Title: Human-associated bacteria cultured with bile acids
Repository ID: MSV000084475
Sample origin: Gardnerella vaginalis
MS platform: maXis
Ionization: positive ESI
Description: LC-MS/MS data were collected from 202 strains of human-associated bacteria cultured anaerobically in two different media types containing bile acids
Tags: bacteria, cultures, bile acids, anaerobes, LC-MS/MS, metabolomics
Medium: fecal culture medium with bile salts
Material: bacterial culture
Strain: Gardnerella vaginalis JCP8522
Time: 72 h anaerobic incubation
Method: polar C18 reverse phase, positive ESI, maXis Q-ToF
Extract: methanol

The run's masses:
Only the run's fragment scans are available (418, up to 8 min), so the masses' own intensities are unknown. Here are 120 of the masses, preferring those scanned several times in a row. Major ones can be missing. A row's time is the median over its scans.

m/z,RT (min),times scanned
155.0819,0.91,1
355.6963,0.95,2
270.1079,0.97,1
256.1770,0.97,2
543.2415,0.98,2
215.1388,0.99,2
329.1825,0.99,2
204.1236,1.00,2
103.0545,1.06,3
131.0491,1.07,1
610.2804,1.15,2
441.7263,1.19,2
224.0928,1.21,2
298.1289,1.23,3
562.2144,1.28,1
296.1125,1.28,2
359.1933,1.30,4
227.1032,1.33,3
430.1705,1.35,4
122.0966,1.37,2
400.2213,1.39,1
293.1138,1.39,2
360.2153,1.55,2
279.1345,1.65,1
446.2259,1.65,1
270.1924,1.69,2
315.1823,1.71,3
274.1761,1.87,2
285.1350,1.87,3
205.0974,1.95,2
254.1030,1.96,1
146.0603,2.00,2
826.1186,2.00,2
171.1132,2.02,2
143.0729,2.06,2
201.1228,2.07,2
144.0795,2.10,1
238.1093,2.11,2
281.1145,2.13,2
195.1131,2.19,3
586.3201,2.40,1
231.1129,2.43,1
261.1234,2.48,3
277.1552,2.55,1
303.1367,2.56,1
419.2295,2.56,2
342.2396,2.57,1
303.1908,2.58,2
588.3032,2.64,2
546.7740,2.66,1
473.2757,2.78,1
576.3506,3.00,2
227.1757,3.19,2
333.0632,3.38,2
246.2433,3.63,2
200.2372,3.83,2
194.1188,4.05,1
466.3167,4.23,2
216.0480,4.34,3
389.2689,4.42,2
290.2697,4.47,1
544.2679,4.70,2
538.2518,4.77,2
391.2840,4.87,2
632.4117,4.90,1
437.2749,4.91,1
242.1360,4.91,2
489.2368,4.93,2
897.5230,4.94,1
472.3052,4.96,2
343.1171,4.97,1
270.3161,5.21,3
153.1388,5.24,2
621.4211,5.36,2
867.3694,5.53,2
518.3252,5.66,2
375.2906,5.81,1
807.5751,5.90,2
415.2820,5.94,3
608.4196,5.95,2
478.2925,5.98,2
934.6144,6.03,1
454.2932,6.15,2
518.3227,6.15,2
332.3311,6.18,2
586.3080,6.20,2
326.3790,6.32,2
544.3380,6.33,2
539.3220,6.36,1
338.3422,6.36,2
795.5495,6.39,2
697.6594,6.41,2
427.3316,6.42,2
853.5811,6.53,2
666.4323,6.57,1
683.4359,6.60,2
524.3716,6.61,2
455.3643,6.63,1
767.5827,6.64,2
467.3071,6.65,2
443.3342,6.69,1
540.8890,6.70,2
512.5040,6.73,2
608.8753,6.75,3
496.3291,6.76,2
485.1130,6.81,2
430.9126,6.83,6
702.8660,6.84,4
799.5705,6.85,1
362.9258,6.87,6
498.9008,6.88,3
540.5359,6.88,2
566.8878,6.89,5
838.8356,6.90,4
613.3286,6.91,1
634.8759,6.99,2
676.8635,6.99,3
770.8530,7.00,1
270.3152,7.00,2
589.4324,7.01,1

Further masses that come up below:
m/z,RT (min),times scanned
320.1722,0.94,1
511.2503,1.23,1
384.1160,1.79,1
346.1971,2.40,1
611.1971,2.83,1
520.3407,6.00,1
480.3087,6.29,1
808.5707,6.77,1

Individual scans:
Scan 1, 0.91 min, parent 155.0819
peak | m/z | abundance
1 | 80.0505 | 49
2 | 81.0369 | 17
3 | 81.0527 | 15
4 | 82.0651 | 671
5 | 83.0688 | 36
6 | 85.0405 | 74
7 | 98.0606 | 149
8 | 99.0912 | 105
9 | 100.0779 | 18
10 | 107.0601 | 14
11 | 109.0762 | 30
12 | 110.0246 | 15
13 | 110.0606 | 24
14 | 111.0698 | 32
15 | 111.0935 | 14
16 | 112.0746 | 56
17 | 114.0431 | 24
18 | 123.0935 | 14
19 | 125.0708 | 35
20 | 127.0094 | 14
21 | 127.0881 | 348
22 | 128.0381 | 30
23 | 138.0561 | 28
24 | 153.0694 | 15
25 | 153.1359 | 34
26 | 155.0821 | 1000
[M+H]+ of C7H10N2O2; probably Cyclo-prolylglycine, O=C1NCC(=O)N2CCCC12 or a near isomer.
Fragment ions:
- 155.0821 = C7H11N2O2+ (precursor)
- 138.0561 = C7H8NO2+
- 125.0708 = C6H9N2O+
- 109.0762 = C6H9N2+
- 99.0912 = C5H11N2+
- 98.0606 = C5H8NO+
- 85.0405 = C3H5N2O+
- 82.0651 = C5H8N+
- 80.0505 = C5H6N+

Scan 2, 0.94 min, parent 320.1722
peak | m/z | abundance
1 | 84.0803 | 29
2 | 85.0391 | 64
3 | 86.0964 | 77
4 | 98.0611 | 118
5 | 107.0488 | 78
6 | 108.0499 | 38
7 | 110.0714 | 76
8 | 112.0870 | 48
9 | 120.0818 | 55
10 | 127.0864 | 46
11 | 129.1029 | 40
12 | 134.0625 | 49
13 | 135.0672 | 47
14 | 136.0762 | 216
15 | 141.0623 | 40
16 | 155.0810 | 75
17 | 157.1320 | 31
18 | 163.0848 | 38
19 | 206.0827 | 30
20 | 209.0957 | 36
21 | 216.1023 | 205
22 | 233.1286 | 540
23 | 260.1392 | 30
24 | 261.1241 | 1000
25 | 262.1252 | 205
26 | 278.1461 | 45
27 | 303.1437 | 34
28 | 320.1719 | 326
[M+H]+ of C15H21N5O3; a weak lead is N=C(N)NCCCC1NC(=O)C(Cc2ccc(O)cc2)NC1=O or something close to it.
Fragment ions:
- 320.1719 = C15H22N5O3+ (precursor)
- 261.1241 = C14H17N2O3+
- 233.1286 = C13H17N2O2+
- 216.1023 = C13H14NO2+
- 155.0810 = C7H11N2O2+
- 136.0762 = C8H10NO+
- 135.0672 = C6H7N4+
- 129.1029 = C6H13N2O+
- 127.0864 = C6H11N2O+
- 120.0818 = C8H10N+
- 112.0870 = C5H10N3+
- 110.0714 = C5H8N3+
- 107.0488 = C7H7O+
- 98.0611 = C5H8NO+
- 86.0964 = C5H12N+
- 85.0391 = C3H5N2O+

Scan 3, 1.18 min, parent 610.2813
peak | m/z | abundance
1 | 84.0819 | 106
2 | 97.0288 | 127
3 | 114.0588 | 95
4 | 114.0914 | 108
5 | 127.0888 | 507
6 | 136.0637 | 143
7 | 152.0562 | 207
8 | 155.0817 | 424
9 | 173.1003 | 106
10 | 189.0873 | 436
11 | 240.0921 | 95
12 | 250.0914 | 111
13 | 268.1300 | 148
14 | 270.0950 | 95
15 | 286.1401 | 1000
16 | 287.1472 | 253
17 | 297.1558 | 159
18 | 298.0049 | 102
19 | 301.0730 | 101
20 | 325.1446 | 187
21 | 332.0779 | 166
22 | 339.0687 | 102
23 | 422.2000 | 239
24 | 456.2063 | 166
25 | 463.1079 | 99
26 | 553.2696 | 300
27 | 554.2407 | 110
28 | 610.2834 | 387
[M+H]+ of C26H39N7O10; a weak lead is NCC(=O)N1CCCC1C(=O)N1CC(O)CC1C(=O)NCC(=O)N1CCCC1C(=O)N1CC(O)CC1C(=O)NCC(=O)O or something close to it. A better scan would help confirm this.
Fragment ions:
- 610.2834 = C26H40N7O10+ (precursor)
- 456.2063 = C14H30N7O10+
- 422.2000 = C14H28N7O8+
- 339.0687 = C11H11N6O7+
- 301.0730 = C17H9N4O2+
- 287.1472 = C10H19N6O4+
- 286.1401 = C12H20N3O5+
- 270.0950 = C8H12N7O4+
- 268.1300 = C12H18N3O4+
- 189.0873 = C7H13N2O4+
- 155.0817 = C7H11N2O2+
- 136.0637 = C7H8N2O+•
- 114.0914 = C6H12NO+
- 97.0288 = C5H5O2+
- 84.0819 = C5H10N+

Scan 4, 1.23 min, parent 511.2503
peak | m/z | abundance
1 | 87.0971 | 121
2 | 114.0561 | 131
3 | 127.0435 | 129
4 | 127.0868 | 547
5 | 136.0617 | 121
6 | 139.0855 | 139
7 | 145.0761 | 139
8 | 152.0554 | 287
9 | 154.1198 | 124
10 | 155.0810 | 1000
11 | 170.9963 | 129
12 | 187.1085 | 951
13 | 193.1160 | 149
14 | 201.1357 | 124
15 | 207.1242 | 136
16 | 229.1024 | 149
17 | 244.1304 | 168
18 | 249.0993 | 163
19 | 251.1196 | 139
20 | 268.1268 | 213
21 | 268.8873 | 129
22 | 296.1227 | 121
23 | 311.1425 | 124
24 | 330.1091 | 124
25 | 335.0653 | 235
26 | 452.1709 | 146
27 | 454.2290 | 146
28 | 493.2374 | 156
[M+H]+ of C22H34N6O8; a weak lead is CC(NC(=O)C1CCCN1C(=O)CNC(=O)C1CC(O)CN1C(=O)C1CCCN1C(=O)CN)C(=O)O or something close to it. A better scan would help confirm this.
Fragment ions:
- 454.2290 = C20H32N5O7+
- 335.0653 = C15H13NO8+•
- 249.0993 = C11H13N4O3+
- 244.1304 = C10H18N3O4+
- 207.1242 = C10H15N4O+
- 201.1357 = C8H17N4O2+
- 187.1085 = C8H15N2O3+
- 155.0810 = C7H11N2O2+
- 152.0554 = C4H10NO5+
- 145.0761 = C9H9N2+
- 139.0855 = C5H9N5+•
- 136.0617 = C5H6N5+
- 127.0868 = C6H11N2O+
- 114.0561 = C5H8NO2+

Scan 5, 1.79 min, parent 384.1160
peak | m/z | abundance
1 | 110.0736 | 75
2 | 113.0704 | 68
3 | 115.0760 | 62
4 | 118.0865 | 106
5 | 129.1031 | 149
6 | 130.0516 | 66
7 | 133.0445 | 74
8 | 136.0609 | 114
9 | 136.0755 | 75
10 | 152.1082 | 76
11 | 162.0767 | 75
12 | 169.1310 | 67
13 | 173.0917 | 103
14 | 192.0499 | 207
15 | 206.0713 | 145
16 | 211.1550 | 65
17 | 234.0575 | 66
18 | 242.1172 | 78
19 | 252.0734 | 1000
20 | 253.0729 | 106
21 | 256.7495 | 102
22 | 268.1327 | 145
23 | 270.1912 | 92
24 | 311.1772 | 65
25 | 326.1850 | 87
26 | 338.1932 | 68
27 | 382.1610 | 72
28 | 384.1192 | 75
[M+H]+ of C14H17N5O8; probably S-N6-succinyladenosine, O=C(O)CC(Nc1ncnc2c1ncn2C1OC(CO)C(O)C1O)C(=O)O or a near isomer.
Fragment ions:
- 384.1192 = C14H18N5O8+ (precursor)
- 253.0729 = C13H9N4O2+
- 252.0734 = C9H10N5O4+
- 206.0713 = C13H8N3+
- 192.0499 = C6H10NO6+
- 173.0917 = C7H13N2O3+
- 152.1082 = C9H14NO+
- 136.0755 = C8H10NO+
- 136.0609 = C4H10NO4+
- 129.1031 = C6H13N2O+
- 118.0865 = C5H12NO2+
- 115.0760 = C6H11O2+
- 113.0704 = C5H9N2O+
Possible structures for C14H17N5O8 [M+H]+ (probability):
- S-N6-succinyladenosine, O=C(O)CC(Nc1ncnc2c1ncn2C1OC(CO)C(O)C1O)C(=O)O 0.47
- not listed 0.53

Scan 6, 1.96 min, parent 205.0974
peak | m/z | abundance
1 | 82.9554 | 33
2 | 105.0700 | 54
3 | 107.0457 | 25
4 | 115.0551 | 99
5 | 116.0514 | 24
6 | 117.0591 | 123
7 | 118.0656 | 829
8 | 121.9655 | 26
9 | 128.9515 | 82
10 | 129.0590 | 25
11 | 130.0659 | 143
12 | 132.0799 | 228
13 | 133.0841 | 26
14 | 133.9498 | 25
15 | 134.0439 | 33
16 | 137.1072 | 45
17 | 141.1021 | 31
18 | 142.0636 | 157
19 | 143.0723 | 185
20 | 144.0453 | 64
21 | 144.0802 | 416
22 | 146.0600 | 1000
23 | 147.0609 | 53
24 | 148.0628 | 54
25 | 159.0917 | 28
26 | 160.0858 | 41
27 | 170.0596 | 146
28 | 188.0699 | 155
[M+H]+ of Tryptophan (C11H12N2O2); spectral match. NC(Cc1c[nH]c2ccccc12)C(=O)O.
Fragment ions:
- 170.0596 = C11H8NO+
- 159.0917 = C10H11N2+ tryptophan immonium
- 146.0600 = C9H8NO+
- 144.0802 = C10H10N+
- 143.0723 = C10H9N+•
- 130.0659 = C9H8N+ indolylmethyl (quinolinium)
- 118.0656 = C8H8N+ from *c1c[nH]c2ccccc12
- 115.0551 = C9H7+

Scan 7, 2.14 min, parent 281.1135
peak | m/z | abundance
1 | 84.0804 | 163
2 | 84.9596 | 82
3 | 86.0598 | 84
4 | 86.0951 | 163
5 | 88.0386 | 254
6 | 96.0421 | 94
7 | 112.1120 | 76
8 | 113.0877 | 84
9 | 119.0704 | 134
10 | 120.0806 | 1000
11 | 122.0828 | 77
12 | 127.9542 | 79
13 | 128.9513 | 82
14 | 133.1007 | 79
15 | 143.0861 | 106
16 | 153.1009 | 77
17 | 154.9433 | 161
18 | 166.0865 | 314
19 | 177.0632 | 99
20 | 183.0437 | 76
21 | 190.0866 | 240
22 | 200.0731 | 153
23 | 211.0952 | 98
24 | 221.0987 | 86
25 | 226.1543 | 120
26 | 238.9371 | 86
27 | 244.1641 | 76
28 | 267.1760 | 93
[M+H]+ of C13H16N2O5; a weak lead is Asp-Phe, NC(CC(=O)O)C(=O)NC(Cc1ccccc1)C(=O)O or something close to it. Class: Carboxylic acids and derivatives.
Fragment ions:
- 190.0866 = C11H12NO2+
- 183.0437 = C12H7O2+
- 166.0865 = C9H12NO2+
- 143.0861 = C11H11+
- 133.1007 = C10H13+
- 120.0806 = C8H10N+
- 119.0704 = C5H11O3+
- 112.1120 = C7H14N+
- 88.0386 = C3H6NO2+
- 86.0598 = C4H8NO+
- 84.0804 = C5H10N+

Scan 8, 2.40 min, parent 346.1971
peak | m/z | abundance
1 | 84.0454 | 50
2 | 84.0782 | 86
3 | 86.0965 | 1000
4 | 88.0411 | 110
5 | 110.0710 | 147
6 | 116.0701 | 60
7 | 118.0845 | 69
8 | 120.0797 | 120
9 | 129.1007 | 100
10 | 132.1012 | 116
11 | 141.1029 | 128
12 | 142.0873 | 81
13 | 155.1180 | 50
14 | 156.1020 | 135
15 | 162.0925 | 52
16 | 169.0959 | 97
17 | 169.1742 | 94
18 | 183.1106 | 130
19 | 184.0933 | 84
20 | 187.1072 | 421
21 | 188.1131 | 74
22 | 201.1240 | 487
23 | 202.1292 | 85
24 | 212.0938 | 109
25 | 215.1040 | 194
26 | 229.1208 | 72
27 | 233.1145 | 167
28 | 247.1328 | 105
[M+H]+ of C15H27N3O6; a weak lead is Leu-Asp-Val, CC(C)CC(N)C(=O)NC(CC(=O)O)C(=O)NC(C(=O)O)C(C)C or something close to it.
Fragment ions:
- 247.1328 = C13H17N3O2+•
- 233.1145 = C9H17N2O5+
- 215.1040 = C9H15N2O4+
- 201.1240 = C9H17N2O3+
- 187.1072 = C8H15N2O3+
- 184.0933 = C4H14N3O5+
- 162.0925 = C10H12NO+
- 156.1020 = C8H14NO2+
- 155.1180 = C8H15N2O+
- 142.0873 = C7H12NO2+
- 141.1029 = C7H13N2O+
- 132.1012 = C6H14NO2+
- 116.0701 = C5H10NO2+
- 110.0710 = C5H8N3+
- 86.0965 = C5H12N+
- 84.0454 = C4H6NO+

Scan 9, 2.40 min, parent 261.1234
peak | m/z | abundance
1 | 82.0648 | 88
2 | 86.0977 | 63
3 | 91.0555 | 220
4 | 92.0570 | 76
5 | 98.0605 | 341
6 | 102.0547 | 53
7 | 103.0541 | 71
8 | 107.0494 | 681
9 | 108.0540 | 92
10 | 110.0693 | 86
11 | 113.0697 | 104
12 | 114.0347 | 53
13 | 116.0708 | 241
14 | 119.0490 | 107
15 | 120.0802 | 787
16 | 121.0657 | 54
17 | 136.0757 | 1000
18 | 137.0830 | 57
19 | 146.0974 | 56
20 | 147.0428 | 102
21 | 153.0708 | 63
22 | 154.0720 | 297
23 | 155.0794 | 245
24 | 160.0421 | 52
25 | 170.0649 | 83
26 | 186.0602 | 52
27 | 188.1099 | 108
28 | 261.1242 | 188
[M+H]+ of C14H16N2O3; probably cyclo(tyrosyl-prolyl), O=C1NC(Cc2ccc(O)cc2)C(=O)N2CCCC12 or a near isomer.
Fragment ions:
- 261.1242 = C14H17N2O3+ (precursor)
- 153.0708 = C12H9+
- 146.0974 = C10H12N+
- 136.0757 = C8H10NO+
- 121.0657 = C8H9O+
- 120.0802 = C8H10N+
- 119.0490 = C8H7O+
- 116.0708 = C5H10NO2+
- 107.0494 = C7H7O+
- 103.0541 = C8H7+
- 102.0547 = C4H8NO2+
- 98.0605 = C5H8NO+
- 82.0648 = C5H8N+

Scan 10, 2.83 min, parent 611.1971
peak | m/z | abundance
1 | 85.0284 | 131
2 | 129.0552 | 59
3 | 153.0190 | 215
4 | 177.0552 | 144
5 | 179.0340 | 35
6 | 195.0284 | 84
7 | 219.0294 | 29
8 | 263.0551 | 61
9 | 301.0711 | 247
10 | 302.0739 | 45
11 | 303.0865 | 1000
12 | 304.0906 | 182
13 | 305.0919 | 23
C28H34O15, seen as [M+H]+. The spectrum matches Hesperidin, COc1ccc(C2CC(=O)c3c(O)cc(OC4OC(COC5OC(C)C(O)C(O)C5O)C(O)C(O)C4O)cc3O2)cc1O (MSI level 2). The isomer Neohesperidin (COc1ccc(C2CC(=O)c3c(O)cc(OC4OC(CO)C(O)C(O)C4OC4OC(C)C(O)C(O)C4O)cc3O2)cc1O) fits about as well.
Fragment ions:
- 303.0865 = C16H15O6+
- 301.0711 = C16H13O6+
- 263.0551 = C13H11O6+
- 219.0294 = C11H7O5+
- 195.0284 = C9H7O5+
- 179.0340 = C9H7O4+
- 177.0552 = C10H9O3+
- 153.0190 = C7H5O4+
- 129.0552 = C6H9O3+
- 85.0284 = C4H5O2+

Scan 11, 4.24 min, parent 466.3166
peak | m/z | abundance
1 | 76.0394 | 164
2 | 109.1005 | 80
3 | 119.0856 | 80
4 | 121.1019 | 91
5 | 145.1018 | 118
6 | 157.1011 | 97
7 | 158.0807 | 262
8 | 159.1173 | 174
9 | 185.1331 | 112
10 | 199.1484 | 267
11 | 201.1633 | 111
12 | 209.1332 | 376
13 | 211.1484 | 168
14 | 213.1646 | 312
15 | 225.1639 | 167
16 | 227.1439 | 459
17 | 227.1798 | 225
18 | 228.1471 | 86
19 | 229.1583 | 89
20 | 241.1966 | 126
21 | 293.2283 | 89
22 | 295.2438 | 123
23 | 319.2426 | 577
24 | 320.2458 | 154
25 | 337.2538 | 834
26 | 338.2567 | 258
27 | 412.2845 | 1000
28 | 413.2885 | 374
Putatively glycocholic acid (C26H43NO6, [M+H]+): CC(CCC(=O)NCC(=O)O)C1CCC2C3C(O)CC4CC(O)CCC4(C)C3CC(O)C12C.
Fragment ions:
- 412.2845 = C26H38NO3+
- 337.2538 = C24H33O+
- 319.2426 = C24H31+
- 229.1583 = C16H21O+
- 227.1798 = C17H23+
- 227.1439 = C16H19O+
- 225.1639 = C17H21+
- 213.1646 = C16H21+
- 211.1484 = C16H19+
- 209.1332 = C16H17+
- 201.1633 = C15H21+
- 199.1484 = C15H19+
- 185.1331 = C14H17+
- 159.1173 = C12H15+
- 158.0807 = C7H12NO3+ from *C(C)CCC(=O)NCC(=O)O
- 157.1011 = C12H13+
- 145.1018 = C11H13+
- 121.1019 = C9H13+
- 119.0856 = C9H11+
- 109.1005 = C8H13+
- 76.0394 = C2H6NO2+

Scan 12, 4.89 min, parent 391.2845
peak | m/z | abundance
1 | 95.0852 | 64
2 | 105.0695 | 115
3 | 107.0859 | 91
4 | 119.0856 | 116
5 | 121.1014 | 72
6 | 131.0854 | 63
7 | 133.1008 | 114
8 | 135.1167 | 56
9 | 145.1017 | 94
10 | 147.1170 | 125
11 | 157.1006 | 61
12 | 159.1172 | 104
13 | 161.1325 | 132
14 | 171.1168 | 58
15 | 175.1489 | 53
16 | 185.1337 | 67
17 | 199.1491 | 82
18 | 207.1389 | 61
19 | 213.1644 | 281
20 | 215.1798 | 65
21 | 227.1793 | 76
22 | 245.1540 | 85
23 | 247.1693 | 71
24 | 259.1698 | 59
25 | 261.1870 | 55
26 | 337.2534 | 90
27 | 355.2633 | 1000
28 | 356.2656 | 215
Putatively cholic acid (C24H40O5, [M+H-H2O]+): C1C(O)CCC2(C)C1CC(O)C1C2CC(O)C2(C)C(C(C)CCC(=O)O)CCC12.
Fragment ions:
- 355.2633 = C24H35O2+
- 337.2534 = C24H33O+
- 259.1698 = C17H23O2+
- 247.1693 = C16H23O2+
- 245.1540 = C16H21O2+
- 227.1793 = C17H23+
- 215.1798 = C16H23+
- 213.1644 = C16H21+
- 207.1389 = C13H19O2+
- 199.1491 = C15H19+
- 185.1337 = C14H17+
- 175.1489 = C13H19+
- 171.1168 = C13H15+
- 161.1325 = C12H17+
- 159.1172 = C12H15+
- 157.1006 = C12H13+
- 147.1170 = C11H15+
- 145.1017 = C11H13+
- 135.1167 = C10H15+
- 133.1008 = C10H13+
- 131.0854 = C10H11+
- 121.1014 = C9H13+
- 119.0856 = C9H11+
- 107.0859 = C8H11+
- 105.0695 = C8H9+
- 95.0852 = C7H11+

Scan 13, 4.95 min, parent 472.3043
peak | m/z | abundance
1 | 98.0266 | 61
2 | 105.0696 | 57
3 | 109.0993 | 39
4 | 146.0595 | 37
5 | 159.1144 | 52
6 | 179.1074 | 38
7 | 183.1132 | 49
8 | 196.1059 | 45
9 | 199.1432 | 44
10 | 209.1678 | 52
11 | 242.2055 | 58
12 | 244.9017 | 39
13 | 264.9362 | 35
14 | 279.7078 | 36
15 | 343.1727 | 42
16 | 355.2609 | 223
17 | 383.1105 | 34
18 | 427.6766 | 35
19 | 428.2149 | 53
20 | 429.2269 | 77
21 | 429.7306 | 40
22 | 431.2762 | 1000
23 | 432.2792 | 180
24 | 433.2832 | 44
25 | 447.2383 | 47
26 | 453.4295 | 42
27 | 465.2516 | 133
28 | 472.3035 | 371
[M+Na]+ of C26H43NO5; a weak lead is glycodeoxycholic acid, CC(CCC(=O)NCC(=O)O)C1CCC2C3CCC4CC(O)CCC4(C)C3CC(O)C12C or something close to it. A better scan would help confirm this.
Fragment ions:
- 472.3035 = C26H43NNaO5+ (precursor)
- 431.2762 = C24H40NaO5+
- 355.2609 = C22H36NaO2+
- 105.0696 = C8H9+
Possible structures for C26H43NO5 [M+Na]+ (probability):
- glycodeoxycholic acid, CC(CCC(=O)NCC(=O)O)C1CCC2C3CCC4CC(O)CCC4(C)C3CC(O)C12C 0.25
- CC(CCC(=O)O)C1CCC2C3CCC4CC(OC(=O)CN)CCC4(C)C3CC(O)C12C 0.05
- not listed 0.70

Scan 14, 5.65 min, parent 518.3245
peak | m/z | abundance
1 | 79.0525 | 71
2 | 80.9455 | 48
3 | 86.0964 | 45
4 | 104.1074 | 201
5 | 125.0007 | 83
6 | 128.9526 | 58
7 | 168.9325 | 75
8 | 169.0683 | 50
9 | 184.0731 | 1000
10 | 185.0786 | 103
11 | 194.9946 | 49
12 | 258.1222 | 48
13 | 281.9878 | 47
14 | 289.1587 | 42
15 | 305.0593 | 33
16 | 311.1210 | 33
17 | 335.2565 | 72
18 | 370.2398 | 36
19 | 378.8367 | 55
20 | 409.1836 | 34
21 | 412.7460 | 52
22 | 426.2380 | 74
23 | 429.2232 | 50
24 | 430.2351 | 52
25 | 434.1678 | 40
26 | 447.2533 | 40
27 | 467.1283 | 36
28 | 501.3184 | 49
Tentatively the lipid LPC 18:3 (C26H48NO7P, [M+H]+).
Fragment ions:
- 430.2351 = C21H37NO6P+
- 184.0731 = C5H15NO4P+
- 125.0007 = C2H6O4P+
- 104.1074 = C5H14NO+
- 86.0964 = C5H12N+

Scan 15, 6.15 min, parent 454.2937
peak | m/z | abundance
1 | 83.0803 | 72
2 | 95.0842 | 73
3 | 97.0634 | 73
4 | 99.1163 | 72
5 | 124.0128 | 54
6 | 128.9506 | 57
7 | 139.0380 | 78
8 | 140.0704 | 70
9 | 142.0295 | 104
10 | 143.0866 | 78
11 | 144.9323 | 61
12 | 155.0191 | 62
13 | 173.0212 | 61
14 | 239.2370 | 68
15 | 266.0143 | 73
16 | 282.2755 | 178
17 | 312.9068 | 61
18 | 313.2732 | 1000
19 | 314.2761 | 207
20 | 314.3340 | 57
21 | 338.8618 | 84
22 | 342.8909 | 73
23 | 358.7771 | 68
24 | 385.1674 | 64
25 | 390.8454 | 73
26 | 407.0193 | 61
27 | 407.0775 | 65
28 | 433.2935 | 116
Fragments are those of a lysophosphatidylethanolamine. Mass fits LPE 16:0, C21H44NO7P, as [M+H]+.
Fragment ions:
- 313.2732 = C19H37O3+
- 239.2370 = C16H31O+
- 173.0212 = C3H10O6P+
- 143.0866 = C11H11+
- 140.0704 = C7H10NO2+
- 99.1163 = C7H15+

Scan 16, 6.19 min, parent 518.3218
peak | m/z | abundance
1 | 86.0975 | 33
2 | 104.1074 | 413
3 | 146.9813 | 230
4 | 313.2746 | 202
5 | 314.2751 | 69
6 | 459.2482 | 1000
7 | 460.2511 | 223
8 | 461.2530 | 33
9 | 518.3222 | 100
C24H50NO7P, [M+Na]+: LPC 16:0 or an isomer (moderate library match).
Fragment ions:
- 518.3222 = C24H50NNaO7P+ (precursor)
- 459.2482 = C21H41NaO7P+
- 313.2746 = C19H37O3+
- 146.9813 = C2H5NaO4P+
- 104.1074 = C5H14NO+
- 86.0975 = C5H12N+

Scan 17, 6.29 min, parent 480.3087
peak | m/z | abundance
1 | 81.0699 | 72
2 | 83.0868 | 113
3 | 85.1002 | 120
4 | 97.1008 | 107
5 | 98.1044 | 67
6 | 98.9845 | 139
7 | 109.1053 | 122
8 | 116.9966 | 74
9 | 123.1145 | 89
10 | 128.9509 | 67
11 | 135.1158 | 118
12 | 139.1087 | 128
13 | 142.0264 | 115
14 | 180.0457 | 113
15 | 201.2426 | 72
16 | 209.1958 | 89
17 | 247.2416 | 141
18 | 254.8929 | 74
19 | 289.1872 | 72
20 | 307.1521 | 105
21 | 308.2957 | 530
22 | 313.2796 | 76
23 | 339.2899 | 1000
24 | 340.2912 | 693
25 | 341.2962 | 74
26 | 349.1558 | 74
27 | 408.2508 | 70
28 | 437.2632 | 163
Level 3: LPE 18:1 | C23H46NO7P | [M+H]+.
Fragment ions:
- 408.2508 = C19H39NO6P+
- 339.2899 = C21H39O3+
- 308.2957 = C20H38NO+
- 247.2416 = C18H31+
- 142.0264 = C2H9NO4P+
- 98.9845 = H4O4P+
- 97.1008 = C7H13+
- 81.0699 = C6H9+

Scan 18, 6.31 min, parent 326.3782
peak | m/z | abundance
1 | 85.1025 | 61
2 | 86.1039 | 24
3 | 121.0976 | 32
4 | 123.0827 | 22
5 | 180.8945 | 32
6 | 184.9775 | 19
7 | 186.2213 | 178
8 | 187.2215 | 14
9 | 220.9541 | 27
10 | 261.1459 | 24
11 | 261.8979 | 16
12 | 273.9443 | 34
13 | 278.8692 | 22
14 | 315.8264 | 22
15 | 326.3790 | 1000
[M]+ of C22H48N; a weak lead is Didecyl-dimethylammonium, CCCCCCCCCC[N+](C)(C)CCCCCCCCCC or something close to it.

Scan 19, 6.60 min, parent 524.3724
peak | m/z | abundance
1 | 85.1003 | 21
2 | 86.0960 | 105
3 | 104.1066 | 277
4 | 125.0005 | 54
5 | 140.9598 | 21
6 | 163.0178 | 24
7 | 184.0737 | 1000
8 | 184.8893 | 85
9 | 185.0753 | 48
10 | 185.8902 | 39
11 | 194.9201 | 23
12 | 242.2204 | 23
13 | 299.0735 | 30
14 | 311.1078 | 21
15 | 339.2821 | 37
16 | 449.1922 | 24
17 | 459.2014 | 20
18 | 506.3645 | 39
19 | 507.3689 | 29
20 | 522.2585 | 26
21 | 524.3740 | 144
Level 3: LPC 18:0 | C26H54NO7P | [M+H]+.
Fragment ions:
- 524.3740 = C26H55NO7P+ (precursor)
- 184.0737 = C5H15NO4P+
- 125.0005 = C2H6O4P+
- 104.1066 = C5H14NO+
- 86.0960 = C5H12N+

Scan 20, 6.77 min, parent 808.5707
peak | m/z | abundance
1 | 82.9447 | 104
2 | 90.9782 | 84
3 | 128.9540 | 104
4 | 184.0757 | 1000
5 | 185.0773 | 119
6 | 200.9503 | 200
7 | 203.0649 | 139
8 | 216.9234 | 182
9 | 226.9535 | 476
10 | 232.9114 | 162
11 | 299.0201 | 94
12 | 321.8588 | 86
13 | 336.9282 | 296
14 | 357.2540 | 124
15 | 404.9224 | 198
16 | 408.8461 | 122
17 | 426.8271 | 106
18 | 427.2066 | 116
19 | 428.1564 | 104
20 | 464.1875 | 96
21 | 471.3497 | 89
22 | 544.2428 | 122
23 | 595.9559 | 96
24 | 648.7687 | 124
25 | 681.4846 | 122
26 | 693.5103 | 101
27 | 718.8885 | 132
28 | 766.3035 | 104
[M+H]+ of C42H82NO11P; a weak lead is CCCCCCCCCCCCCCCC(=O)OCC(COP(=O)([O-])OCC[N+](C)(C)C)OC(=O)CCCCCCCC1OOC(CCCCCCCC)O1 or something close to it.

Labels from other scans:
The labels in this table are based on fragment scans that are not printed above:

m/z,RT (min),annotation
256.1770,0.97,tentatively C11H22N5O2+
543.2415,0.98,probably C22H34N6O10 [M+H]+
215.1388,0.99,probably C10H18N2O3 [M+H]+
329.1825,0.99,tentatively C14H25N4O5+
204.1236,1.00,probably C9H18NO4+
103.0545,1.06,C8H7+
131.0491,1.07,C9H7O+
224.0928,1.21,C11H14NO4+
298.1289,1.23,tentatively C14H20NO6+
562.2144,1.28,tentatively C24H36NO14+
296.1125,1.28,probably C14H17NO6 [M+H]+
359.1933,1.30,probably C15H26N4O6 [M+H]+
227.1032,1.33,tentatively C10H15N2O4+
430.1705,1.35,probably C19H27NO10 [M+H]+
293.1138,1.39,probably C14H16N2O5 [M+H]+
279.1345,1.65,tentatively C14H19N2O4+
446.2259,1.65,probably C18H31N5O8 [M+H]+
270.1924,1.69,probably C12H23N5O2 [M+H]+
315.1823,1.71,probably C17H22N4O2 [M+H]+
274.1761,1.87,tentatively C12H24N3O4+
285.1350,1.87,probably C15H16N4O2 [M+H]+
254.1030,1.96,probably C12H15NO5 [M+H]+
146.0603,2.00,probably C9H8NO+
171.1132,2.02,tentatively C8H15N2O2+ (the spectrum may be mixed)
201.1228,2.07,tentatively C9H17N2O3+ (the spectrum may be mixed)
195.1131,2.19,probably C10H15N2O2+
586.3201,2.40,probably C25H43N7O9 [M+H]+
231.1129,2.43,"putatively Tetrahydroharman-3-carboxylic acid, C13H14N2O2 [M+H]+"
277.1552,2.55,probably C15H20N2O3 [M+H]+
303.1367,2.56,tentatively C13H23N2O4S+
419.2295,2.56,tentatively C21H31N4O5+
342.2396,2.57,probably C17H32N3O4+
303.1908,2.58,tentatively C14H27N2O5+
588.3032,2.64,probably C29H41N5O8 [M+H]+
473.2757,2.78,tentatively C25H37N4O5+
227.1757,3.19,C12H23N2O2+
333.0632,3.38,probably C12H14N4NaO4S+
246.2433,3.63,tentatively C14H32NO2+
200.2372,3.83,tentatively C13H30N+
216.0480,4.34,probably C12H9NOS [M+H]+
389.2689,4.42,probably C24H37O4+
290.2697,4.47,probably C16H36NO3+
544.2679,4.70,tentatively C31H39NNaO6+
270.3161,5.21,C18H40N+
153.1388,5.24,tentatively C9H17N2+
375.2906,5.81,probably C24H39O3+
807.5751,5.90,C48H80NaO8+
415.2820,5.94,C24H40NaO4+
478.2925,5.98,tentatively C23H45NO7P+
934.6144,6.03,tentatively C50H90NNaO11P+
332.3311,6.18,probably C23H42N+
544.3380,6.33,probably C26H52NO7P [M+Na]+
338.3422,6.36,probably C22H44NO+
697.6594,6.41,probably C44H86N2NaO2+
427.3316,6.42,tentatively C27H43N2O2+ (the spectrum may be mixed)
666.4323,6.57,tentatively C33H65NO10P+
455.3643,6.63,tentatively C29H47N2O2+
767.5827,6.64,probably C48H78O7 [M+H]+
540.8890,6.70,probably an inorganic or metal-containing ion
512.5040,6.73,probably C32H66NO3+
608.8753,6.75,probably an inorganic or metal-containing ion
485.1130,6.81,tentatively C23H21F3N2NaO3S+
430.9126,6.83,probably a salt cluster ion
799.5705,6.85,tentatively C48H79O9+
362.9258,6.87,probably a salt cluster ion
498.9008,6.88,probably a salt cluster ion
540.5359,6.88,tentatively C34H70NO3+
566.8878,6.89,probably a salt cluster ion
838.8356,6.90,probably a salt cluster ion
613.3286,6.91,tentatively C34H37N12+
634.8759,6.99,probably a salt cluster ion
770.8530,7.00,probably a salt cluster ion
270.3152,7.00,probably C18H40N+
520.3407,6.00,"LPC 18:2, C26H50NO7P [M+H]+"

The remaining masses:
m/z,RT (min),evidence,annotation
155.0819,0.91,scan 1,"likely Cyclo-prolylglycine or an isomer, C7H10N2O2 [M+H]+"
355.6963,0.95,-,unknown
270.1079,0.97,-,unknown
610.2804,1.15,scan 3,"tentatively NCC(=O)N1CCCC1C(=O)N1CC(O)CC1C(=O)NCC(=O)N1CCCC1C(=O)N1CC(O)CC1C(=O)NCC(=O)O or an isomer, C26H39N7O10 [M+H]+"
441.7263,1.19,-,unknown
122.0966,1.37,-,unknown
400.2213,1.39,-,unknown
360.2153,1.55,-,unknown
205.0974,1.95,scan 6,"putatively Tryptophan, C11H12N2O2 [M+H]+"
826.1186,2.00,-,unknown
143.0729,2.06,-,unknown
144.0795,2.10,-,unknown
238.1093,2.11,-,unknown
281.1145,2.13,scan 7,"tentatively Asp-Phe or an isomer, C13H16N2O5 [M+H]+"
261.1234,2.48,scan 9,"likely cyclo(tyrosyl-prolyl) or an isomer, C14H16N2O3 [M+H]+"
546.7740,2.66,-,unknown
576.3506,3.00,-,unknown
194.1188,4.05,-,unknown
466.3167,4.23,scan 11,"putatively glycocholic acid, C26H43NO6 [M+H]+"
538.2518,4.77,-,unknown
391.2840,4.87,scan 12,"putatively cholic acid, C24H40O5 [M+H-H2O]+"
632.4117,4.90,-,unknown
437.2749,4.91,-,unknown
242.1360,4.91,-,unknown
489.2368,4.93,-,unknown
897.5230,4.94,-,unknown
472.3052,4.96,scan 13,"tentatively glycodeoxycholic acid or an isomer, C26H43NO5 [M+Na]+"
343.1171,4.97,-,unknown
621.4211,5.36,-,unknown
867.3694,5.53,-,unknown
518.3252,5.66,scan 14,"tentatively LPC 18:3, C26H48NO7P [M+H]+"
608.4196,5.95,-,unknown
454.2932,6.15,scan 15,"LPE 16:0, C21H44NO7P [M+H]+"
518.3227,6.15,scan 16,"tentatively LPC 16:0 or an isomer, C24H50NO7P [M+Na]+"
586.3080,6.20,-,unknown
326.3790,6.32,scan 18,"tentatively Didecyl-dimethylammonium or an isomer, C22H48N [M]+, usually a lab contaminant"
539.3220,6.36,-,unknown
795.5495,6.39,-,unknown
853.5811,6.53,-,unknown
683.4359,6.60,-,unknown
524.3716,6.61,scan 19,"LPC 18:0, C26H54NO7P [M+H]+"
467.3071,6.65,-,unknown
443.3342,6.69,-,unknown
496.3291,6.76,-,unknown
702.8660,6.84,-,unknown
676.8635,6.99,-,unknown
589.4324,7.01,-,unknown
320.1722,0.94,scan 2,"tentatively N=C(N)NCCCC1NC(=O)C(Cc2ccc(O)cc2)NC1=O or an isomer, C15H21N5O3 [M+H]+"
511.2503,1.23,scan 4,"tentatively CC(NC(=O)C1CCCN1C(=O)CNC(=O)C1CC(O)CN1C(=O)C1CCCN1C(=O)CN)C(=O)O or an isomer, C22H34N6O8 [M+H]+"
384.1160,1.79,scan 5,"likely S-N6-succinyladenosine or an isomer, C14H17N5O8 [M+H]+"
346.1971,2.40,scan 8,"tentatively Leu-Asp-Val or an isomer, C15H27N3O6 [M+H]+"
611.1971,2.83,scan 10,"putatively Hesperidin or an isomer, C28H34O15 [M+H]+"
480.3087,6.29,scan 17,"LPE 18:1, C23H46NO7P [M+H]+"
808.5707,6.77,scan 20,"tentatively CCCCCCCCCCCCCCCC(=O)OCC(COP(=O)([O-])OCC[N+](C)(C)C)OC(=O)CCCCCCCC1OOC(CCCCCCCC)O1 or an isomer, C42H82NO11P [M+H]+"

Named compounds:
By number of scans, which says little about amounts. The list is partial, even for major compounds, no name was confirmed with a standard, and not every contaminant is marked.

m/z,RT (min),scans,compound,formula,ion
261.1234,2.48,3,likely cyclo(tyrosyl-prolyl) or an isomer,C14H16N2O3,[M+H]+
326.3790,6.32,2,"tentatively Didecyl-dimethylammonium or an isomer, usually a lab contaminant",C22H48N,[M]+
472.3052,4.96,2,tentatively glycodeoxycholic acid or an isomer,C26H43NO5,[M+Na]+
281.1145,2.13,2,tentatively Asp-Phe or an isomer,C13H16N2O5,[M+H]+
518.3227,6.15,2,tentatively LPC 16:0 or an isomer,C24H50NO7P,[M+Na]+
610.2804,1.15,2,tentatively NCC(=O)N1CCCC1C(=O)N1CC(O)CC1C(=O)NCC(=O)N1CCCC1C(=O)N1CC(O)CC1C(=O)NCC(=O)O or an isomer,C26H39N7O10,[M+H]+
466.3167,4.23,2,putatively glycocholic acid,C26H43NO6,[M+H]+
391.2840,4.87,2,putatively cholic acid,C24H40O5,[M+H-H2O]+
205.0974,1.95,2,putatively Tryptophan,C11H12N2O2,[M+H]+
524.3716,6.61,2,LPC 18:0,C26H54NO7P,[M+H]+
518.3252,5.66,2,tentatively LPC 18:3,C26H48NO7P,[M+H]+
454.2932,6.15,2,LPE 16:0,C21H44NO7P,[M+H]+
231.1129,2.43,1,putatively Tetrahydroharman-3-carboxylic acid,C13H14N2O2,[M+H]+
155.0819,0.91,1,likely Cyclo-prolylglycine or an isomer,C7H10N2O2,[M+H]+
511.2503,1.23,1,tentatively CC(NC(=O)C1CCCN1C(=O)CNC(=O)C1CC(O)CN1C(=O)C1CCCN1C(=O)CN)C(=O)O or an isomer,C22H34N6O8,[M+H]+
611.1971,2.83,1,putatively Hesperidin or an isomer,C28H34O15,[M+H]+
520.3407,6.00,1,LPC 18:2,C26H50NO7P,[M+H]+
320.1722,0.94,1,tentatively N=C(N)NCCCC1NC(=O)C(Cc2ccc(O)cc2)NC1=O or an isomer,C15H21N5O3,[M+H]+
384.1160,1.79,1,likely S-N6-succinyladenosine or an isomer,C14H17N5O8,[M+H]+
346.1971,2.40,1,tentatively Leu-Asp-Val or an isomer,C15H27N3O6,[M+H]+
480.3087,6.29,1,LPE 18:1,C23H46NO7P,[M+H]+
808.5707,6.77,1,tentatively CCCCCCCCCCCCCCCC(=O)OCC(COP(=O)([O-])OCC[N+](C)(C)C)OC(=O)CCCCCCCC1OOC(CCCCCCCC)O1 or an isomer,C42H82NO11P,[M+H]+